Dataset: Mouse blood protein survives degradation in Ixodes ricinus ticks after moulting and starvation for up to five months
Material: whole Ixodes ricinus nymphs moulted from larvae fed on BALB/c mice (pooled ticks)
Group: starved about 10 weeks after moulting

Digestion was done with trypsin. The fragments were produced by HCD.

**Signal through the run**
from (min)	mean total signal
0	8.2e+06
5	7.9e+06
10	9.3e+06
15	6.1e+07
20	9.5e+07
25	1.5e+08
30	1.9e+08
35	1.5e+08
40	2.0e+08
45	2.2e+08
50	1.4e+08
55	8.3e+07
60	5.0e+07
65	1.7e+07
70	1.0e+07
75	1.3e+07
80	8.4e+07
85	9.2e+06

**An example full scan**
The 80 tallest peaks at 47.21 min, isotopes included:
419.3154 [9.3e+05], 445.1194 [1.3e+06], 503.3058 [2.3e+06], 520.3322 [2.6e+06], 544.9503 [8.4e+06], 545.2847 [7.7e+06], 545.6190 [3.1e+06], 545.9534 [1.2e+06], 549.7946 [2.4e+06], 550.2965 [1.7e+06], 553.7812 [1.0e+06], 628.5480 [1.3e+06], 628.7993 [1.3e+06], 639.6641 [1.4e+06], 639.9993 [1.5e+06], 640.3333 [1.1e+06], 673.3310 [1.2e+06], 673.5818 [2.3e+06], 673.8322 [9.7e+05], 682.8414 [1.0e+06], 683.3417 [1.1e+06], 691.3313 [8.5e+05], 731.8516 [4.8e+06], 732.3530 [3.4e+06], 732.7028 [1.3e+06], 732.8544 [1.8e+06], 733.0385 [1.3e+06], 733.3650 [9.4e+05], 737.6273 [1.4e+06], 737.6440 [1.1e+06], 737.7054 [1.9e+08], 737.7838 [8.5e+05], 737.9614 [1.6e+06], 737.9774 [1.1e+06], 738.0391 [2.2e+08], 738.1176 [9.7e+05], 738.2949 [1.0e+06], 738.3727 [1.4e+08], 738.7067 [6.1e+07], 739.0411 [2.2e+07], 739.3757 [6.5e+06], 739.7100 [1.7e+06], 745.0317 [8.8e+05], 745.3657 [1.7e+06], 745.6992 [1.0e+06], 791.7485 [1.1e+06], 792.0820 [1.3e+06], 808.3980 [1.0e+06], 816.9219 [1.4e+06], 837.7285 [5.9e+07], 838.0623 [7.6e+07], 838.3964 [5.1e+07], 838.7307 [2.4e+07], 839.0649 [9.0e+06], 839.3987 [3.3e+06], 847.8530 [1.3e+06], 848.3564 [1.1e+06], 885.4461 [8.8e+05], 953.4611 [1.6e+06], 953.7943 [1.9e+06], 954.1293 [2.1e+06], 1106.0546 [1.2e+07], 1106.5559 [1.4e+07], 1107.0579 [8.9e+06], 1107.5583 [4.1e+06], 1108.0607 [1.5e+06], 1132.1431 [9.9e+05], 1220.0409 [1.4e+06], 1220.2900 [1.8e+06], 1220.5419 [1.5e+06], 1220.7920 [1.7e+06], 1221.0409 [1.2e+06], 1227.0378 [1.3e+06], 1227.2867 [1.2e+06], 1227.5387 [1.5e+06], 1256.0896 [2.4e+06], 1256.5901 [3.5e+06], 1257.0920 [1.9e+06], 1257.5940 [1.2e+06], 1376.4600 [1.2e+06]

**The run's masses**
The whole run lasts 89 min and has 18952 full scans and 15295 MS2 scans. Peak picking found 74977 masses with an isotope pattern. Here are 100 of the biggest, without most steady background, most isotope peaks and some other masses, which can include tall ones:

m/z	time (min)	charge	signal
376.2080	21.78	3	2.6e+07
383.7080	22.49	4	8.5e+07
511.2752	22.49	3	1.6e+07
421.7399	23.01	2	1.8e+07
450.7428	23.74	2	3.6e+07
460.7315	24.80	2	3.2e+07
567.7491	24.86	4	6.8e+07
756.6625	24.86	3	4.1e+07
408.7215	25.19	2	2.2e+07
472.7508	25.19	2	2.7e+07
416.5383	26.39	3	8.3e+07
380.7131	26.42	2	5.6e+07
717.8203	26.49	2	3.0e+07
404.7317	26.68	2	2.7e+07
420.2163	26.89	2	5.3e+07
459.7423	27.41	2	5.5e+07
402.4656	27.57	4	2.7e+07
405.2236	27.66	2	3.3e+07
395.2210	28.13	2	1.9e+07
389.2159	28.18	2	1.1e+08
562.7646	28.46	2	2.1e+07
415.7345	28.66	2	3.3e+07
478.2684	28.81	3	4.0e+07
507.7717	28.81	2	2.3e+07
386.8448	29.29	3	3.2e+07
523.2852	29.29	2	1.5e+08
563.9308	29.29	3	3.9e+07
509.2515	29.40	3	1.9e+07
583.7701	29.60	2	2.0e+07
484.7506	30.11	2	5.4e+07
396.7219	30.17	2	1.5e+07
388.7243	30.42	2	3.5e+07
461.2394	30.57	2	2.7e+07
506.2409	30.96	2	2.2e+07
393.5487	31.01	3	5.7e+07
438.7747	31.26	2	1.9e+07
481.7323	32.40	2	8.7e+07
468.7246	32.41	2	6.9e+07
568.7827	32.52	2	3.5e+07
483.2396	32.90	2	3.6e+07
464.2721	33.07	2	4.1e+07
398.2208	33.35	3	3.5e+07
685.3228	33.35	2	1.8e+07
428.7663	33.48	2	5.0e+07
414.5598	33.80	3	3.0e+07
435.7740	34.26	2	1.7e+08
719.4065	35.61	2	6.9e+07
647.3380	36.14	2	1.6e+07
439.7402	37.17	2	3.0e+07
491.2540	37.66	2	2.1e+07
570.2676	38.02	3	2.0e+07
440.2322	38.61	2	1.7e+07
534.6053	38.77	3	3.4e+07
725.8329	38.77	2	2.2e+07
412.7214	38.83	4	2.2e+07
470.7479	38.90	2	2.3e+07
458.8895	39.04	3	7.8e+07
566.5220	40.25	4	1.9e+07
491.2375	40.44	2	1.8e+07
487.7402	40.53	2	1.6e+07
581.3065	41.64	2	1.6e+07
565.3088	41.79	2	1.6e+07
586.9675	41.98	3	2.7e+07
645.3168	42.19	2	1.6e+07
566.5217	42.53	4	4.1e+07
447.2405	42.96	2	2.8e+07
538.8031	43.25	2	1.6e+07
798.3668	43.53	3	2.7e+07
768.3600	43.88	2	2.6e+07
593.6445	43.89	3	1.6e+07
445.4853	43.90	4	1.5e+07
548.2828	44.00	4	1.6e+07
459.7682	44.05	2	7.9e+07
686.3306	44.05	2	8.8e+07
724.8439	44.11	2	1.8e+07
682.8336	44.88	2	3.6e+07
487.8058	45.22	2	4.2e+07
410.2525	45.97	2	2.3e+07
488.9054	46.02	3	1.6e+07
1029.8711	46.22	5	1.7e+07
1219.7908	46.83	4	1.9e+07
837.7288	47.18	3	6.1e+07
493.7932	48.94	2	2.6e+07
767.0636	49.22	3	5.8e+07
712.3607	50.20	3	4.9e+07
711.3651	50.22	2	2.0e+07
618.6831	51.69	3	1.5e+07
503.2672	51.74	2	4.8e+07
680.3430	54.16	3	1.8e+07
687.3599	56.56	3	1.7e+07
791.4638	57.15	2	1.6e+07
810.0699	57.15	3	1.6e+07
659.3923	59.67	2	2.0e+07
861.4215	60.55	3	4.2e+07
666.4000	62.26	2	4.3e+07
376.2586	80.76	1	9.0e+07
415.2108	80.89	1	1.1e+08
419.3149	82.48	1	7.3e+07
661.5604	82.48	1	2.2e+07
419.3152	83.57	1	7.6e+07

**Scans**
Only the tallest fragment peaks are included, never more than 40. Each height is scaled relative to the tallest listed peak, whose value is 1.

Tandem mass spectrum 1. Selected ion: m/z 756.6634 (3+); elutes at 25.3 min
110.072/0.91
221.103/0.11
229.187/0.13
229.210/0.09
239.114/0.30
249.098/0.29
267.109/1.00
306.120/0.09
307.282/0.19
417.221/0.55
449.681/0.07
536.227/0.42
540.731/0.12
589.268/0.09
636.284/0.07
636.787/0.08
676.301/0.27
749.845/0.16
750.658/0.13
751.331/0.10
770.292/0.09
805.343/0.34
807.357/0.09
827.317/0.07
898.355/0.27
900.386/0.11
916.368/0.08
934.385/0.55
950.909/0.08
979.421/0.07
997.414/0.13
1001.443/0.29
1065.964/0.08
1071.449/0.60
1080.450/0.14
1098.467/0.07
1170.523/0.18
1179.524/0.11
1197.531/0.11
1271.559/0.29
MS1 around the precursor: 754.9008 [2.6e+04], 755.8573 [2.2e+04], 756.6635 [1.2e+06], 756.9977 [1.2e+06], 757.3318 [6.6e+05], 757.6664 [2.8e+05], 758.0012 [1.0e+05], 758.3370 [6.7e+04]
Assignment: HETTGEDGAVTVHEESGDGQGR
Match probability: 0.99
Protein: Putative cuticle protein (A0A0K8R8V3)
Identified fragments: 110.07 = Imm-H | 239.11 = a2 | 249.10 = b2-H2O | 267.11 = b2 | 417.22 = y4 | 449.68 = b9^2+ | 536.23 = y10^2+ | 540.73 = b11-H2O^2+ | 589.27 = y6 | 636.28 = y12^2+ | 636.79 = y12^2+ M+1 | 676.30 = y7 | 749.85 = y15^2+ | 750.66 = p-H2O^3+ | 770.29 = b7 | 805.34 = y8 | 807.36 = y16^2+ | 827.32 = b8 | 898.36 = b9 | 900.39 = y18^2+ | 916.37 = y9-H2O | 934.39 = y9 | 950.91 = y19^2+ | 979.42 = b10-H2O | 997.41 = b10 | 1001.44 = y20^2+ | 1065.96 = y21^2+ | 1071.45 = y10 | 1080.45 = b11-H2O | 1098.47 = b11 | 1170.52 = y11 | 1179.52 = b12-H2O | 1197.53 = b12 | 1271.56 = y12

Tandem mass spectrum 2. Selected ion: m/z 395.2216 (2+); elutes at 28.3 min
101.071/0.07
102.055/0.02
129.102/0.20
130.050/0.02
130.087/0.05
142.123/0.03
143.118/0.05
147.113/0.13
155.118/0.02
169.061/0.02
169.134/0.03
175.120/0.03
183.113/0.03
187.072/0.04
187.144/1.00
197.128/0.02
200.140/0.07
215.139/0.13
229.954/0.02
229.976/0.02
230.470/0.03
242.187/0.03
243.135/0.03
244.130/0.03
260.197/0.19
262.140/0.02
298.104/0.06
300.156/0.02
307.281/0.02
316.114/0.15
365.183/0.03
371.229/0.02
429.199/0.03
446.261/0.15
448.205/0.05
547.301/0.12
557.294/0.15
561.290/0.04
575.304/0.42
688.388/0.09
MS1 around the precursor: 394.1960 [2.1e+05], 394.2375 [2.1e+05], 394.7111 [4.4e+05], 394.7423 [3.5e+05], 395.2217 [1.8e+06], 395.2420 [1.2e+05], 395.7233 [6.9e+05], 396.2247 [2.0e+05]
Assignment: TLEGELK
Match probability: 0.99
Protein: Arginine kinase (A0A131Y4M7)
Identified fragments: 102.06 = Imm-E | 129.10 = y1-H2O | 130.09 = y1-NH3 | 147.11 = y1 | 169.06 = EG-H2O internal | 187.07 = EG internal | 187.14 = a2 | 197.13 = b2-H2O | 215.14 = b2 | 242.19 = y2-H2O | 243.14 = LE internal | 260.20 = y2 | 298.10 = EGE-H2O internal | 300.16 = LEG internal | 316.11 = EGE internal | 371.23 = y3-H2O | 429.20 = LEGE internal | 446.26 = y4 | 557.29 = y5-H2O | 575.30 = y5 | 688.39 = y6

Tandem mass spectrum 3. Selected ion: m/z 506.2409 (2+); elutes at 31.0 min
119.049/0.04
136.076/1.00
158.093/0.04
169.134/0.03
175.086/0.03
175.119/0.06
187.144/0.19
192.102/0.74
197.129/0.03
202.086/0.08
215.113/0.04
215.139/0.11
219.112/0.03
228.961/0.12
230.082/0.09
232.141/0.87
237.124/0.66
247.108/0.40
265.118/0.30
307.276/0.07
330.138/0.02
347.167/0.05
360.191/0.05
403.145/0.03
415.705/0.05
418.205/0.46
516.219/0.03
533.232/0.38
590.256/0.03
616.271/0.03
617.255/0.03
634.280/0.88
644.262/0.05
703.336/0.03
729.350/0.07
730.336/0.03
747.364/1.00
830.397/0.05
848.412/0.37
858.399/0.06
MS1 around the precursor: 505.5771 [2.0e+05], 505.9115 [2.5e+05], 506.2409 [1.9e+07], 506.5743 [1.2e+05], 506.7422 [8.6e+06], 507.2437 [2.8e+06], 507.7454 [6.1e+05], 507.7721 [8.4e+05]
Assignment: YTLTDADGR
Match probability: 0.99
Protein: Putative cuticular protein (A0A6B0V111)
Identified fragments: 136.08 = Imm-Y | 158.09 = y1-NH3 | 175.12 = y1 | 187.14 = TL-CO internal | 197.13 = TL-H2O internal | 215.11 = y2-NH3 | 215.14 = TL internal | 232.14 = y2 | 237.12 = a2 | 247.11 = b2-H2O | 265.12 = b2 | 330.14 = y3-NH3 | 347.17 = y3 | 360.19 = b3-H2O | 403.15 = TDAD internal | 415.71 = y8-H2O^2+ | 418.21 = y4 | 533.23 = y5 | 616.27 = y6-H2O | 617.26 = y6-NH3 | 634.28 = y6 | 729.35 = y7-H2O | 730.34 = y7-NH3 | 747.36 = y7 | 830.40 = y8-H2O | 848.41 = y8

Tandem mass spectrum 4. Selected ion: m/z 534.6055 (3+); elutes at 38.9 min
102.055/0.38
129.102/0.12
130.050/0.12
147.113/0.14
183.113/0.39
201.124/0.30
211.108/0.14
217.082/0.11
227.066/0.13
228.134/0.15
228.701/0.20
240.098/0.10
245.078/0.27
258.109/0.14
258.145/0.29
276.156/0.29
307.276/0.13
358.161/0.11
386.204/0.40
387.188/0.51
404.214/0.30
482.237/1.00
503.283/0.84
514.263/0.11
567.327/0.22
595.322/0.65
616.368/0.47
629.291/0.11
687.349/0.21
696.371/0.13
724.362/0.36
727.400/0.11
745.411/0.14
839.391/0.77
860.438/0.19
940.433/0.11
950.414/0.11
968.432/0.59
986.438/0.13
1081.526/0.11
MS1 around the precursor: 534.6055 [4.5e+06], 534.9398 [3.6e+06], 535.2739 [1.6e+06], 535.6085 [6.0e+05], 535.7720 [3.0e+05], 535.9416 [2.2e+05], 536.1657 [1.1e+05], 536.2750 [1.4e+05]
Assignment: EVDRLEDELVQEK
Match probability: 0.99
Protein: Tropomyosin (V5HS41)
Identified fragments: 102.06 = a1 | 129.10 = y1-H2O | 147.11 = y1 | 201.12 = a2 | 211.11 = b2-H2O | 217.08 = ED-CO internal | 227.07 = ED-H2O internal | 228.13 = VQ internal | 240.10 = QE-H2O internal | 245.08 = ED internal | 258.11 = QE internal | 258.15 = y2-H2O | 276.16 = y2 | 358.16 = LED internal | 386.20 = y3-H2O | 387.19 = y3-NH3 | 404.21 = y3 | 482.24 = b4-H2O | 503.28 = y4 | 514.26 = DRLE internal | 595.32 = b5-H2O | 616.37 = y5 | 687.35 = y11^2+ | 724.36 = b6-H2O | 727.40 = y6-H2O | 745.41 = y6 | 839.39 = b7-H2O | 860.44 = y7 | 968.43 = b8-H2O | 986.44 = b8 | 1081.53 = b9-H2O

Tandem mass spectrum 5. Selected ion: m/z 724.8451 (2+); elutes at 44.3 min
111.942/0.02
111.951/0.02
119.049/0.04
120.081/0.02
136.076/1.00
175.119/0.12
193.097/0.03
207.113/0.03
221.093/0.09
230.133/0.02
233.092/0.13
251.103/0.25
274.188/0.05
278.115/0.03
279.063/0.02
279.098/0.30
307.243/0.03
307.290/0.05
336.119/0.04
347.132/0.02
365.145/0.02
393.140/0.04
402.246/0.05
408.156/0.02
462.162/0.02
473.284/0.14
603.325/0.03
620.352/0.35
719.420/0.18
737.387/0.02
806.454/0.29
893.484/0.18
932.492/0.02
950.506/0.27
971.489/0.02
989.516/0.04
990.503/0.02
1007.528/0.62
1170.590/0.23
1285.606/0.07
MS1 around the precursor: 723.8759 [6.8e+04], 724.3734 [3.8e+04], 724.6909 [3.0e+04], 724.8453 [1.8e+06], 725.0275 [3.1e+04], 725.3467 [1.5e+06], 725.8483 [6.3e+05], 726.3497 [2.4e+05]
Assignment: YDYGGSSVFAQVR
Match probability: 0.99
Protein: Putative vitellogenin-2 (V5GJN1)
Identified fragments: 120.08 = Imm-F | 136.08 = Imm-Y | 175.12 = y1 | 193.10 = YG-CO internal | 221.09 = YG internal | 251.10 = a2 | 274.19 = y2 | 278.12 = YGG internal | 279.10 = b2 | 336.12 = DYG internal | 365.15 = YGGS internal | 393.14 = DYGG internal | 402.25 = y3 | 473.28 = y4 | 603.33 = y5-NH3 | 620.35 = y5 | 719.42 = y6 | 806.45 = y7 | 893.48 = y8 | 932.49 = y9-H2O | 950.51 = y9 | 989.52 = y10-H2O | 990.50 = y10-NH3 | 1007.53 = y10 | 1170.59 = y11 | 1285.61 = y12

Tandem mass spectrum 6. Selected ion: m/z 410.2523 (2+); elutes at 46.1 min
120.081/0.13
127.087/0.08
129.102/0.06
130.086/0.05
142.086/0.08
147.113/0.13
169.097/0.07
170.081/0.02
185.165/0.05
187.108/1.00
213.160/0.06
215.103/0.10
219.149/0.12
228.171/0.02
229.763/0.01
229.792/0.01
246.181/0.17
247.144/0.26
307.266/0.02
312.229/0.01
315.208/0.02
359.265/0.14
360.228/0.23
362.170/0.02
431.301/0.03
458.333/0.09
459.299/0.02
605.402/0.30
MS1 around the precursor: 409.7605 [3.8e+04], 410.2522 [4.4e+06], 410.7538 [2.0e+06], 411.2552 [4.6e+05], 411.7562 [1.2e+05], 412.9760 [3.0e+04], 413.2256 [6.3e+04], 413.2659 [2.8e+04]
Assignment: DVFVLVK
Match probability: 0.99
Protein: Putative vitellogenin-2 (A0A6B0VGF6)
Identified fragments: 120.08 = Imm-F | 129.10 = y1-H2O | 130.09 = y1-NH3 | 147.11 = y1 | 185.17 = VL-CO internal | 187.11 = a2 | 213.16 = VL internal | 215.10 = b2 | 219.15 = VF-CO internal | 228.17 = y2-H2O | 246.18 = y2 | 247.14 = VF internal | 312.23 = VLV internal | 359.27 = y3 | 360.23 = FVL internal | 362.17 = b3 | 458.33 = y4 | 459.30 = VFVL internal | 605.40 = y5

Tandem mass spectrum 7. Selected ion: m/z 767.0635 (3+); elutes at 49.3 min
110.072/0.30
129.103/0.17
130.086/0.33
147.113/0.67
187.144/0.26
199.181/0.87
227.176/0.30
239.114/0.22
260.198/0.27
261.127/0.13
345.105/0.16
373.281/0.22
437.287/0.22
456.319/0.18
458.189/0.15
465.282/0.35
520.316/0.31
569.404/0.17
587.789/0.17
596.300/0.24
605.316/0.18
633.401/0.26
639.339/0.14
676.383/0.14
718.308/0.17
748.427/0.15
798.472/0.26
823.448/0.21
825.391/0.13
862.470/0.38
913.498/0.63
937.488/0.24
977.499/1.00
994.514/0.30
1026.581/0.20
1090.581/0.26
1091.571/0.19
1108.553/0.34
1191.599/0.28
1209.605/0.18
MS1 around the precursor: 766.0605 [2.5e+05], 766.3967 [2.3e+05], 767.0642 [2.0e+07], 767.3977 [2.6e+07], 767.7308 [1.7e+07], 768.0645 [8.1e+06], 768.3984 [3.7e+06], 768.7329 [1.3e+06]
Assignment: IITHPNFNGNTLDNDIM(ox)LIK
Match probability: 0.99
Protein: Trypsin (P00761, Sus scrofa), a common contaminant
Identified fragments: 110.07 = Imm-H | 129.10 = y1-H2O | 130.09 = y1-NH3 | 147.11 = y1 | 187.14 = y3^2+ | 199.18 = a2 | 227.18 = b2 | 239.11 = TH internal | 260.20 = y2 | 261.13 = IM(ox) internal | 345.11 = DND internal | 373.28 = y3 | 437.29 = a4 | 456.32 = y4-CH4SO | 458.19 = LDND internal | 465.28 = b4 | 520.32 = y4 | 569.40 = y5-CH4SO | 596.30 = b11-H2O^2+ | 633.40 = y5 | 676.38 = b6 | 748.43 = y6 | 798.47 = y7-CH4SO | 823.45 = b7 | 862.47 = y7 | 913.50 = y8-CH4SO | 937.49 = b8 | 977.50 = y8 | 994.51 = b9 | 1026.58 = y9-CH4SO | 1090.58 = y9 | 1108.55 = b10 | 1191.60 = b11-H2O | 1209.61 = b11

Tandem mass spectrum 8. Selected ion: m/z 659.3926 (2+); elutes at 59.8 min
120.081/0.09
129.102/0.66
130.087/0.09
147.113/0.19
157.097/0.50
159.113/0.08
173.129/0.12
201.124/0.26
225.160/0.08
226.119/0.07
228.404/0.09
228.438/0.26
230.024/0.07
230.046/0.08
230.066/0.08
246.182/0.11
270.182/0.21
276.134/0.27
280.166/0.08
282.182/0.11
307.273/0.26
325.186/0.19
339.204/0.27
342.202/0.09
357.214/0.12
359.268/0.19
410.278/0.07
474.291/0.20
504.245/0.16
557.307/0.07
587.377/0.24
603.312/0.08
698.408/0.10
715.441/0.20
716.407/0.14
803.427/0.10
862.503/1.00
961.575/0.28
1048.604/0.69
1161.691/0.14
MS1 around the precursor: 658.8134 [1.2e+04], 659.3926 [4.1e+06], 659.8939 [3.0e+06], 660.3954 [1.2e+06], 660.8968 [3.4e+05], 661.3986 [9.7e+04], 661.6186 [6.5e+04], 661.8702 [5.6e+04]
Assignment: GVLSVFQLDLVK
Match probability: 0.99
Protein: a variant or close relative of Putative vitellogenin (A0A6B0VFW3)
Identified fragments: 120.08 = Imm-F | 129.10 = a2 | 130.09 = y1-NH3 | 147.11 = y1 | 157.10 = b2 | 173.13 = LS-CO internal | 201.12 = LS internal | 246.18 = y2 | 270.18 = b3 | 276.13 = FQ internal | 339.20 = b4-H2O | 342.20 = LDL internal | 357.21 = b4 | 359.27 = y3 | 474.29 = y4 | 504.25 = FQLD internal | 587.38 = y5 | 698.41 = y6-NH3 | 715.44 = y6 | 862.50 = y7 | 961.58 = y8 | 1048.60 = y9 | 1161.69 = y10

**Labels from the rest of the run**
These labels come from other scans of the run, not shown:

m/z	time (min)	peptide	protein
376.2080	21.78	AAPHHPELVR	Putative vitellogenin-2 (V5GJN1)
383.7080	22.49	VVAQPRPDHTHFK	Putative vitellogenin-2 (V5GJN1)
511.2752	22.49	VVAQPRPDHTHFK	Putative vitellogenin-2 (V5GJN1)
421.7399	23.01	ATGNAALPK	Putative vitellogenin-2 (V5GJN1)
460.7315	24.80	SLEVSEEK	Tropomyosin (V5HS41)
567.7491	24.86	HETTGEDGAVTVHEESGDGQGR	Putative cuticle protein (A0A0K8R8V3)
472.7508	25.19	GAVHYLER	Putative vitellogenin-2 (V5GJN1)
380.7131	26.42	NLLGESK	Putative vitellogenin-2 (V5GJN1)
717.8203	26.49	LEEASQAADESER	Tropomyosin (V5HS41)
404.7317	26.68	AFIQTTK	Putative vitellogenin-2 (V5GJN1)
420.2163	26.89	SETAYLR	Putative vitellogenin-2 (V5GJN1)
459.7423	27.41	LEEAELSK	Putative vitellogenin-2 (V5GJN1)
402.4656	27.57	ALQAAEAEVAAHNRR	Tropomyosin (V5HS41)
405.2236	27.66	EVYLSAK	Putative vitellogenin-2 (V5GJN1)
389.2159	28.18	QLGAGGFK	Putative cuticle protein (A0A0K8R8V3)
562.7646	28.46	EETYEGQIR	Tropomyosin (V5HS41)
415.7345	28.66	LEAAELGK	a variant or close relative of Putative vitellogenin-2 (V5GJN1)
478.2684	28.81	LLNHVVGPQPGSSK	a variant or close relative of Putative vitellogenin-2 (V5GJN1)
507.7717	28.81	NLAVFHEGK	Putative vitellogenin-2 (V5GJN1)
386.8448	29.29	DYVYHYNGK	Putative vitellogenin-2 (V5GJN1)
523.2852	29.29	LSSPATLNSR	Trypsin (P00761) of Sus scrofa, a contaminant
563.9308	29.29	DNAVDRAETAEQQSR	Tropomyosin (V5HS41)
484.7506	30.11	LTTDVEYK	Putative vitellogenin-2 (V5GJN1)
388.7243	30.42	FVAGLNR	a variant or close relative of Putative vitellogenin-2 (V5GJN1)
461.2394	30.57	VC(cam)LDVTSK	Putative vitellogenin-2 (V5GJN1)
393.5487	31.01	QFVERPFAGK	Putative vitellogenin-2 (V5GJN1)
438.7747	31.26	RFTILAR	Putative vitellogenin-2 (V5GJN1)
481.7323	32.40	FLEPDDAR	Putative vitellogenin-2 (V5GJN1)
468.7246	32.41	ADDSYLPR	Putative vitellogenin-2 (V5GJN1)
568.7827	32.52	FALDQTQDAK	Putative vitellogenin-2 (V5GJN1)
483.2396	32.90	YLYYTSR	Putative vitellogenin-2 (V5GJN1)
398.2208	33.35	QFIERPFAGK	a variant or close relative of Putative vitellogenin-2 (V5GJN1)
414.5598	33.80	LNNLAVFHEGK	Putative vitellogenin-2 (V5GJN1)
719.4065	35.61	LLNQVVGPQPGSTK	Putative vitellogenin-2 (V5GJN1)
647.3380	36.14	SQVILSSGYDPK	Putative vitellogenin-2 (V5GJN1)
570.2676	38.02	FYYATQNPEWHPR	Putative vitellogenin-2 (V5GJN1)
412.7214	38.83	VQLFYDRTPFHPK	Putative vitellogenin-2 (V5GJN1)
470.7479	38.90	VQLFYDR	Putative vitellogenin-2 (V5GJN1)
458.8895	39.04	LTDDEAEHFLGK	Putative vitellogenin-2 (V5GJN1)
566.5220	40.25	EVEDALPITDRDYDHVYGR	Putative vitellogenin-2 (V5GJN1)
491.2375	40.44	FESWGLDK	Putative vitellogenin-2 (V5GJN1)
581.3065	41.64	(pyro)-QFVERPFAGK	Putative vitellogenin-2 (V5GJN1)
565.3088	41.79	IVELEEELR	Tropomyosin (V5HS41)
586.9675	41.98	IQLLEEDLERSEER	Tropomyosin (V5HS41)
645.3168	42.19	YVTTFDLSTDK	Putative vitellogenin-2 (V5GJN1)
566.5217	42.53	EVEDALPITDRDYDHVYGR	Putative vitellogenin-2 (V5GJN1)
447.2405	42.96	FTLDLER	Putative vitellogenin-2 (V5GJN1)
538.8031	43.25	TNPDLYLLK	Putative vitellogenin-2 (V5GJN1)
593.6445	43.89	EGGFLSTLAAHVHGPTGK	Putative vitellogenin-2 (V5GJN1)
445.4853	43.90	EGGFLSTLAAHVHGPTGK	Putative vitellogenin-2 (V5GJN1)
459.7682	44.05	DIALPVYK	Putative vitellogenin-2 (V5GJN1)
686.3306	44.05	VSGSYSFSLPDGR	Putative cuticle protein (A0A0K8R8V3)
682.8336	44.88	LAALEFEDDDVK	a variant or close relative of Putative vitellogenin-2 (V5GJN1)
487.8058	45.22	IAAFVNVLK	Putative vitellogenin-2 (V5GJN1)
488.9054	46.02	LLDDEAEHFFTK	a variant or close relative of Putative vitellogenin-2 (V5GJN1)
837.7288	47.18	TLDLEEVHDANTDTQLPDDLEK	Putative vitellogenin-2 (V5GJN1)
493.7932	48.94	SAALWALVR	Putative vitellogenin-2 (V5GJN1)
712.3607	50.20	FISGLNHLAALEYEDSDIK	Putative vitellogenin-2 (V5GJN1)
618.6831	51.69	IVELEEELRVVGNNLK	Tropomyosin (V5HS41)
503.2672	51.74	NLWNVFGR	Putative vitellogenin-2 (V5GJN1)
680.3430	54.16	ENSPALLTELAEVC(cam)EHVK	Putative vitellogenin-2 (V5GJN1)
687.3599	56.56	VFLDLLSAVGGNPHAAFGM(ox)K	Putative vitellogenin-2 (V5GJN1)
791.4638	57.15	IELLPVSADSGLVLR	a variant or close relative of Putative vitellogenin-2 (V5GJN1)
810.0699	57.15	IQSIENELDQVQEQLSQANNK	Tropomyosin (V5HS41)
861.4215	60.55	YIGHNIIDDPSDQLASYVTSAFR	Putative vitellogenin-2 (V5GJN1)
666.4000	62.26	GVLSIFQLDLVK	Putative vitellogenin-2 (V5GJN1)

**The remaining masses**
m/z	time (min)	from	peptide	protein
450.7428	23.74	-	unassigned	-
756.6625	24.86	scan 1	HETTGEDGAVTVHEESGDGQGR	Putative cuticle protein (A0A0K8R8V3)
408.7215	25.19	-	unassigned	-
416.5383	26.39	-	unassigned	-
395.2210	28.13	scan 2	TLEGELK	Arginine kinase (A0A131Y4M7)
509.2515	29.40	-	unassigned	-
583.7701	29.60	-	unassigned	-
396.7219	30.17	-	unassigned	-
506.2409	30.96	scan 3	YTLTDADGR	Putative cuticular protein (A0A6B0V111)
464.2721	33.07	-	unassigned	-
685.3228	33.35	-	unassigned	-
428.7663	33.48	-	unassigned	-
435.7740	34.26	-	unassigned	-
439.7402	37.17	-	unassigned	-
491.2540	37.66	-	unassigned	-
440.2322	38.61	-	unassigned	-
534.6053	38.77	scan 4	EVDRLEDELVQEK	Tropomyosin (V5HS41)
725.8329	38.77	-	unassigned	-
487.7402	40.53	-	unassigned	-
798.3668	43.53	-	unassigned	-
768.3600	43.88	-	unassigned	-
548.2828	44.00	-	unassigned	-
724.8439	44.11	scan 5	YDYGGSSVFAQVR	Putative vitellogenin-2 (V5GJN1)
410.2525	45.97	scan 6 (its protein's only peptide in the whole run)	DVFVLVK	Putative vitellogenin-2 (A0A6B0VGF6) (rests on one peptide)
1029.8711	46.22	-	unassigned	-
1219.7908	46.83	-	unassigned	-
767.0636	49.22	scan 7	IITHPNFNGNTLDNDIM(ox)LIK	Trypsin (P00761) of Sus scrofa, a contaminant
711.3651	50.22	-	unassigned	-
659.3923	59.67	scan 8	GVLSVFQLDLVK	a variant or close relative of Putative vitellogenin (A0A6B0VFW3)
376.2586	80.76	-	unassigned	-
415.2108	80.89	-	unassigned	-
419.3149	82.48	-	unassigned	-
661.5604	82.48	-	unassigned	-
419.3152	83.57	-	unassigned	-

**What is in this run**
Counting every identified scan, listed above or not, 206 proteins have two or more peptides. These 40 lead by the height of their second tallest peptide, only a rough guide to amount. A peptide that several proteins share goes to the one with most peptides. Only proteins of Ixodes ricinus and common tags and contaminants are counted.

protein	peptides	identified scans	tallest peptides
Trypsin (P00761, Sus scrofa), a common contaminant	5	40	3.8e+08 1.9e+08 1.5e+08
Putative cuticle protein (A0A0K8R8V3)	8	33	1.1e+08 8.8e+07 6.8e+07
Putative vitellogenin-2 (V5GJN1)	162	532	8.7e+07 8.5e+07 7.9e+07
Tropomyosin (V5HS41)	35	101	3.9e+07 3.4e+07 3.2e+07
Arginine kinase (A0A131Y4M7)	20	42	1.9e+07 1.8e+07 7.7e+06
Actin (act, Q5CAR2)	15	34	1.5e+07 1.5e+07 6.9e+06
Putative vitellogenin (A0A6B0VFW3)	8	10	2.0e+07 1.0e+07 5.8e+06
Putative cuticular protein (A0A6B0V111)	7	19	2.2e+07 7.7e+06 6.5e+06
Enolase (A0A0K8RCB1)	19	34	9.4e+06 6.6e+06 6.6e+06
Putative vitellogenin (A0A6B0VBT1)	9	14	8.1e+06 6.4e+06 5.0e+06
Fructose-bisphosphate aldolase (A0A0K8RL54)	15	24	7.9e+06 6.1e+06 5.6e+06
Putative myosin alkali light chain protein (A0A0K8RL71)	10	20	1.4e+07 5.0e+06 3.2e+06
Alpha-2-macroglobulin 2 splicing variant 1 (A0A6B0VH44)	56	80	5.2e+06 4.5e+06 4.2e+06
Peptidyl-prolyl cis-trans isomerase (ppiA, A0A0K8R8H4)	5	8	4.9e+06 4.3e+06 1.5e+06
Putative cuticular protein (A0A0K8RB19)	5	8	4.7e+06 4.2e+06 1.8e+06
Putative glycine rich protein (A0A0K8RPW2)	3	3	4.3e+06 4.1e+06 3.8e+05
Putative myosin class i heavy chain (A0A131Y3Q3)	60	77	4.0e+06 3.8e+06 2.8e+06
Pyruvate kinase (A0A6B0VCN2)	19	26	6.1e+06 3.7e+06 2.5e+06
TEP1-F (B8R3M2)	35	42	3.6e+06 3.4e+06 3.0e+06
Keratin, type II cytoskeletal 1 (KRT1, P04264, Homo sapiens), a common contaminant	21	23	3.7e+06 2.9e+06 2.7e+06
Putative blood meal-induced serine protease inhibitor (A0A147BWE2)	15	21	3.8e+06 2.9e+06 2.5e+06
Calreticulin (A0A0K8RN83)	15	19	3.1e+06 2.8e+06 1.6e+06
Keratin, type I cytoskeletal 10 (KRT10, P13645, Homo sapiens), a common contaminant	13	16	3.6e+06 2.7e+06 1.6e+06
Ferritin (A0A0K8RA47)	4	5	2.8e+06 2.6e+06 2.3e+05
Transketolase (A0A131Y234)	18	22	2.7e+06 2.5e+06 2.1e+06
glutathione transferase (A0A147BI33)	17	20	3.2e+06 2.4e+06 1.9e+06
Putative secreted protein (A0A147BML1)	4	6	2.9e+06 2.2e+06 1.8e+06
Putative calmodulin (A0A0K8RNT9)	9	15	6.0e+06 2.1e+06 2.1e+06
Malate dehydrogenase, mitochondrial (A0A131Y2D8)	10	14	2.3e+06 2.1e+06 1.9e+06
Putative secreted protein (A0A131Y5T9)	6	8	3.8e+06 2.0e+06 8.0e+05
AV422 (A0A8F3C463)	10	15	3.4e+06 1.9e+06 1.8e+06
Putative alpha crystallins (V5HGY8)	9	11	2.8e+06 1.8e+06 5.4e+05
Putative conserved secreted protein (V5ID45)	5	6	2.1e+06 1.8e+06 1.4e+06
Triosephosphate isomerase (A0A0K8RFH3)	7	8	2.8e+06 1.7e+06 1.0e+06
Malate dehydrogenase (A0A131XZW1)	8	9	2.4e+06 1.6e+06 8.9e+05
Histone H4 (A0A0K8RQR8)	6	9	1.8e+06 1.6e+06 9.6e+05
Putative regulatory protein mlp (V5IJP6)	4	7	3.5e+06 1.6e+06 1.3e+06
Protease 1 (P15636, Achromobacter lyticus), a common contaminant	3	4	4.7e+06 1.6e+06 1.4e+06
Putative wd40 repeat stress protein/actin (A0A131Y3J7)	20	23	1.6e+06 1.5e+06 1.3e+06
Putative catalytically inactive chitinase-like lectins (V5ICA0)	7	9	2.1e+06 1.5e+06 8.4e+05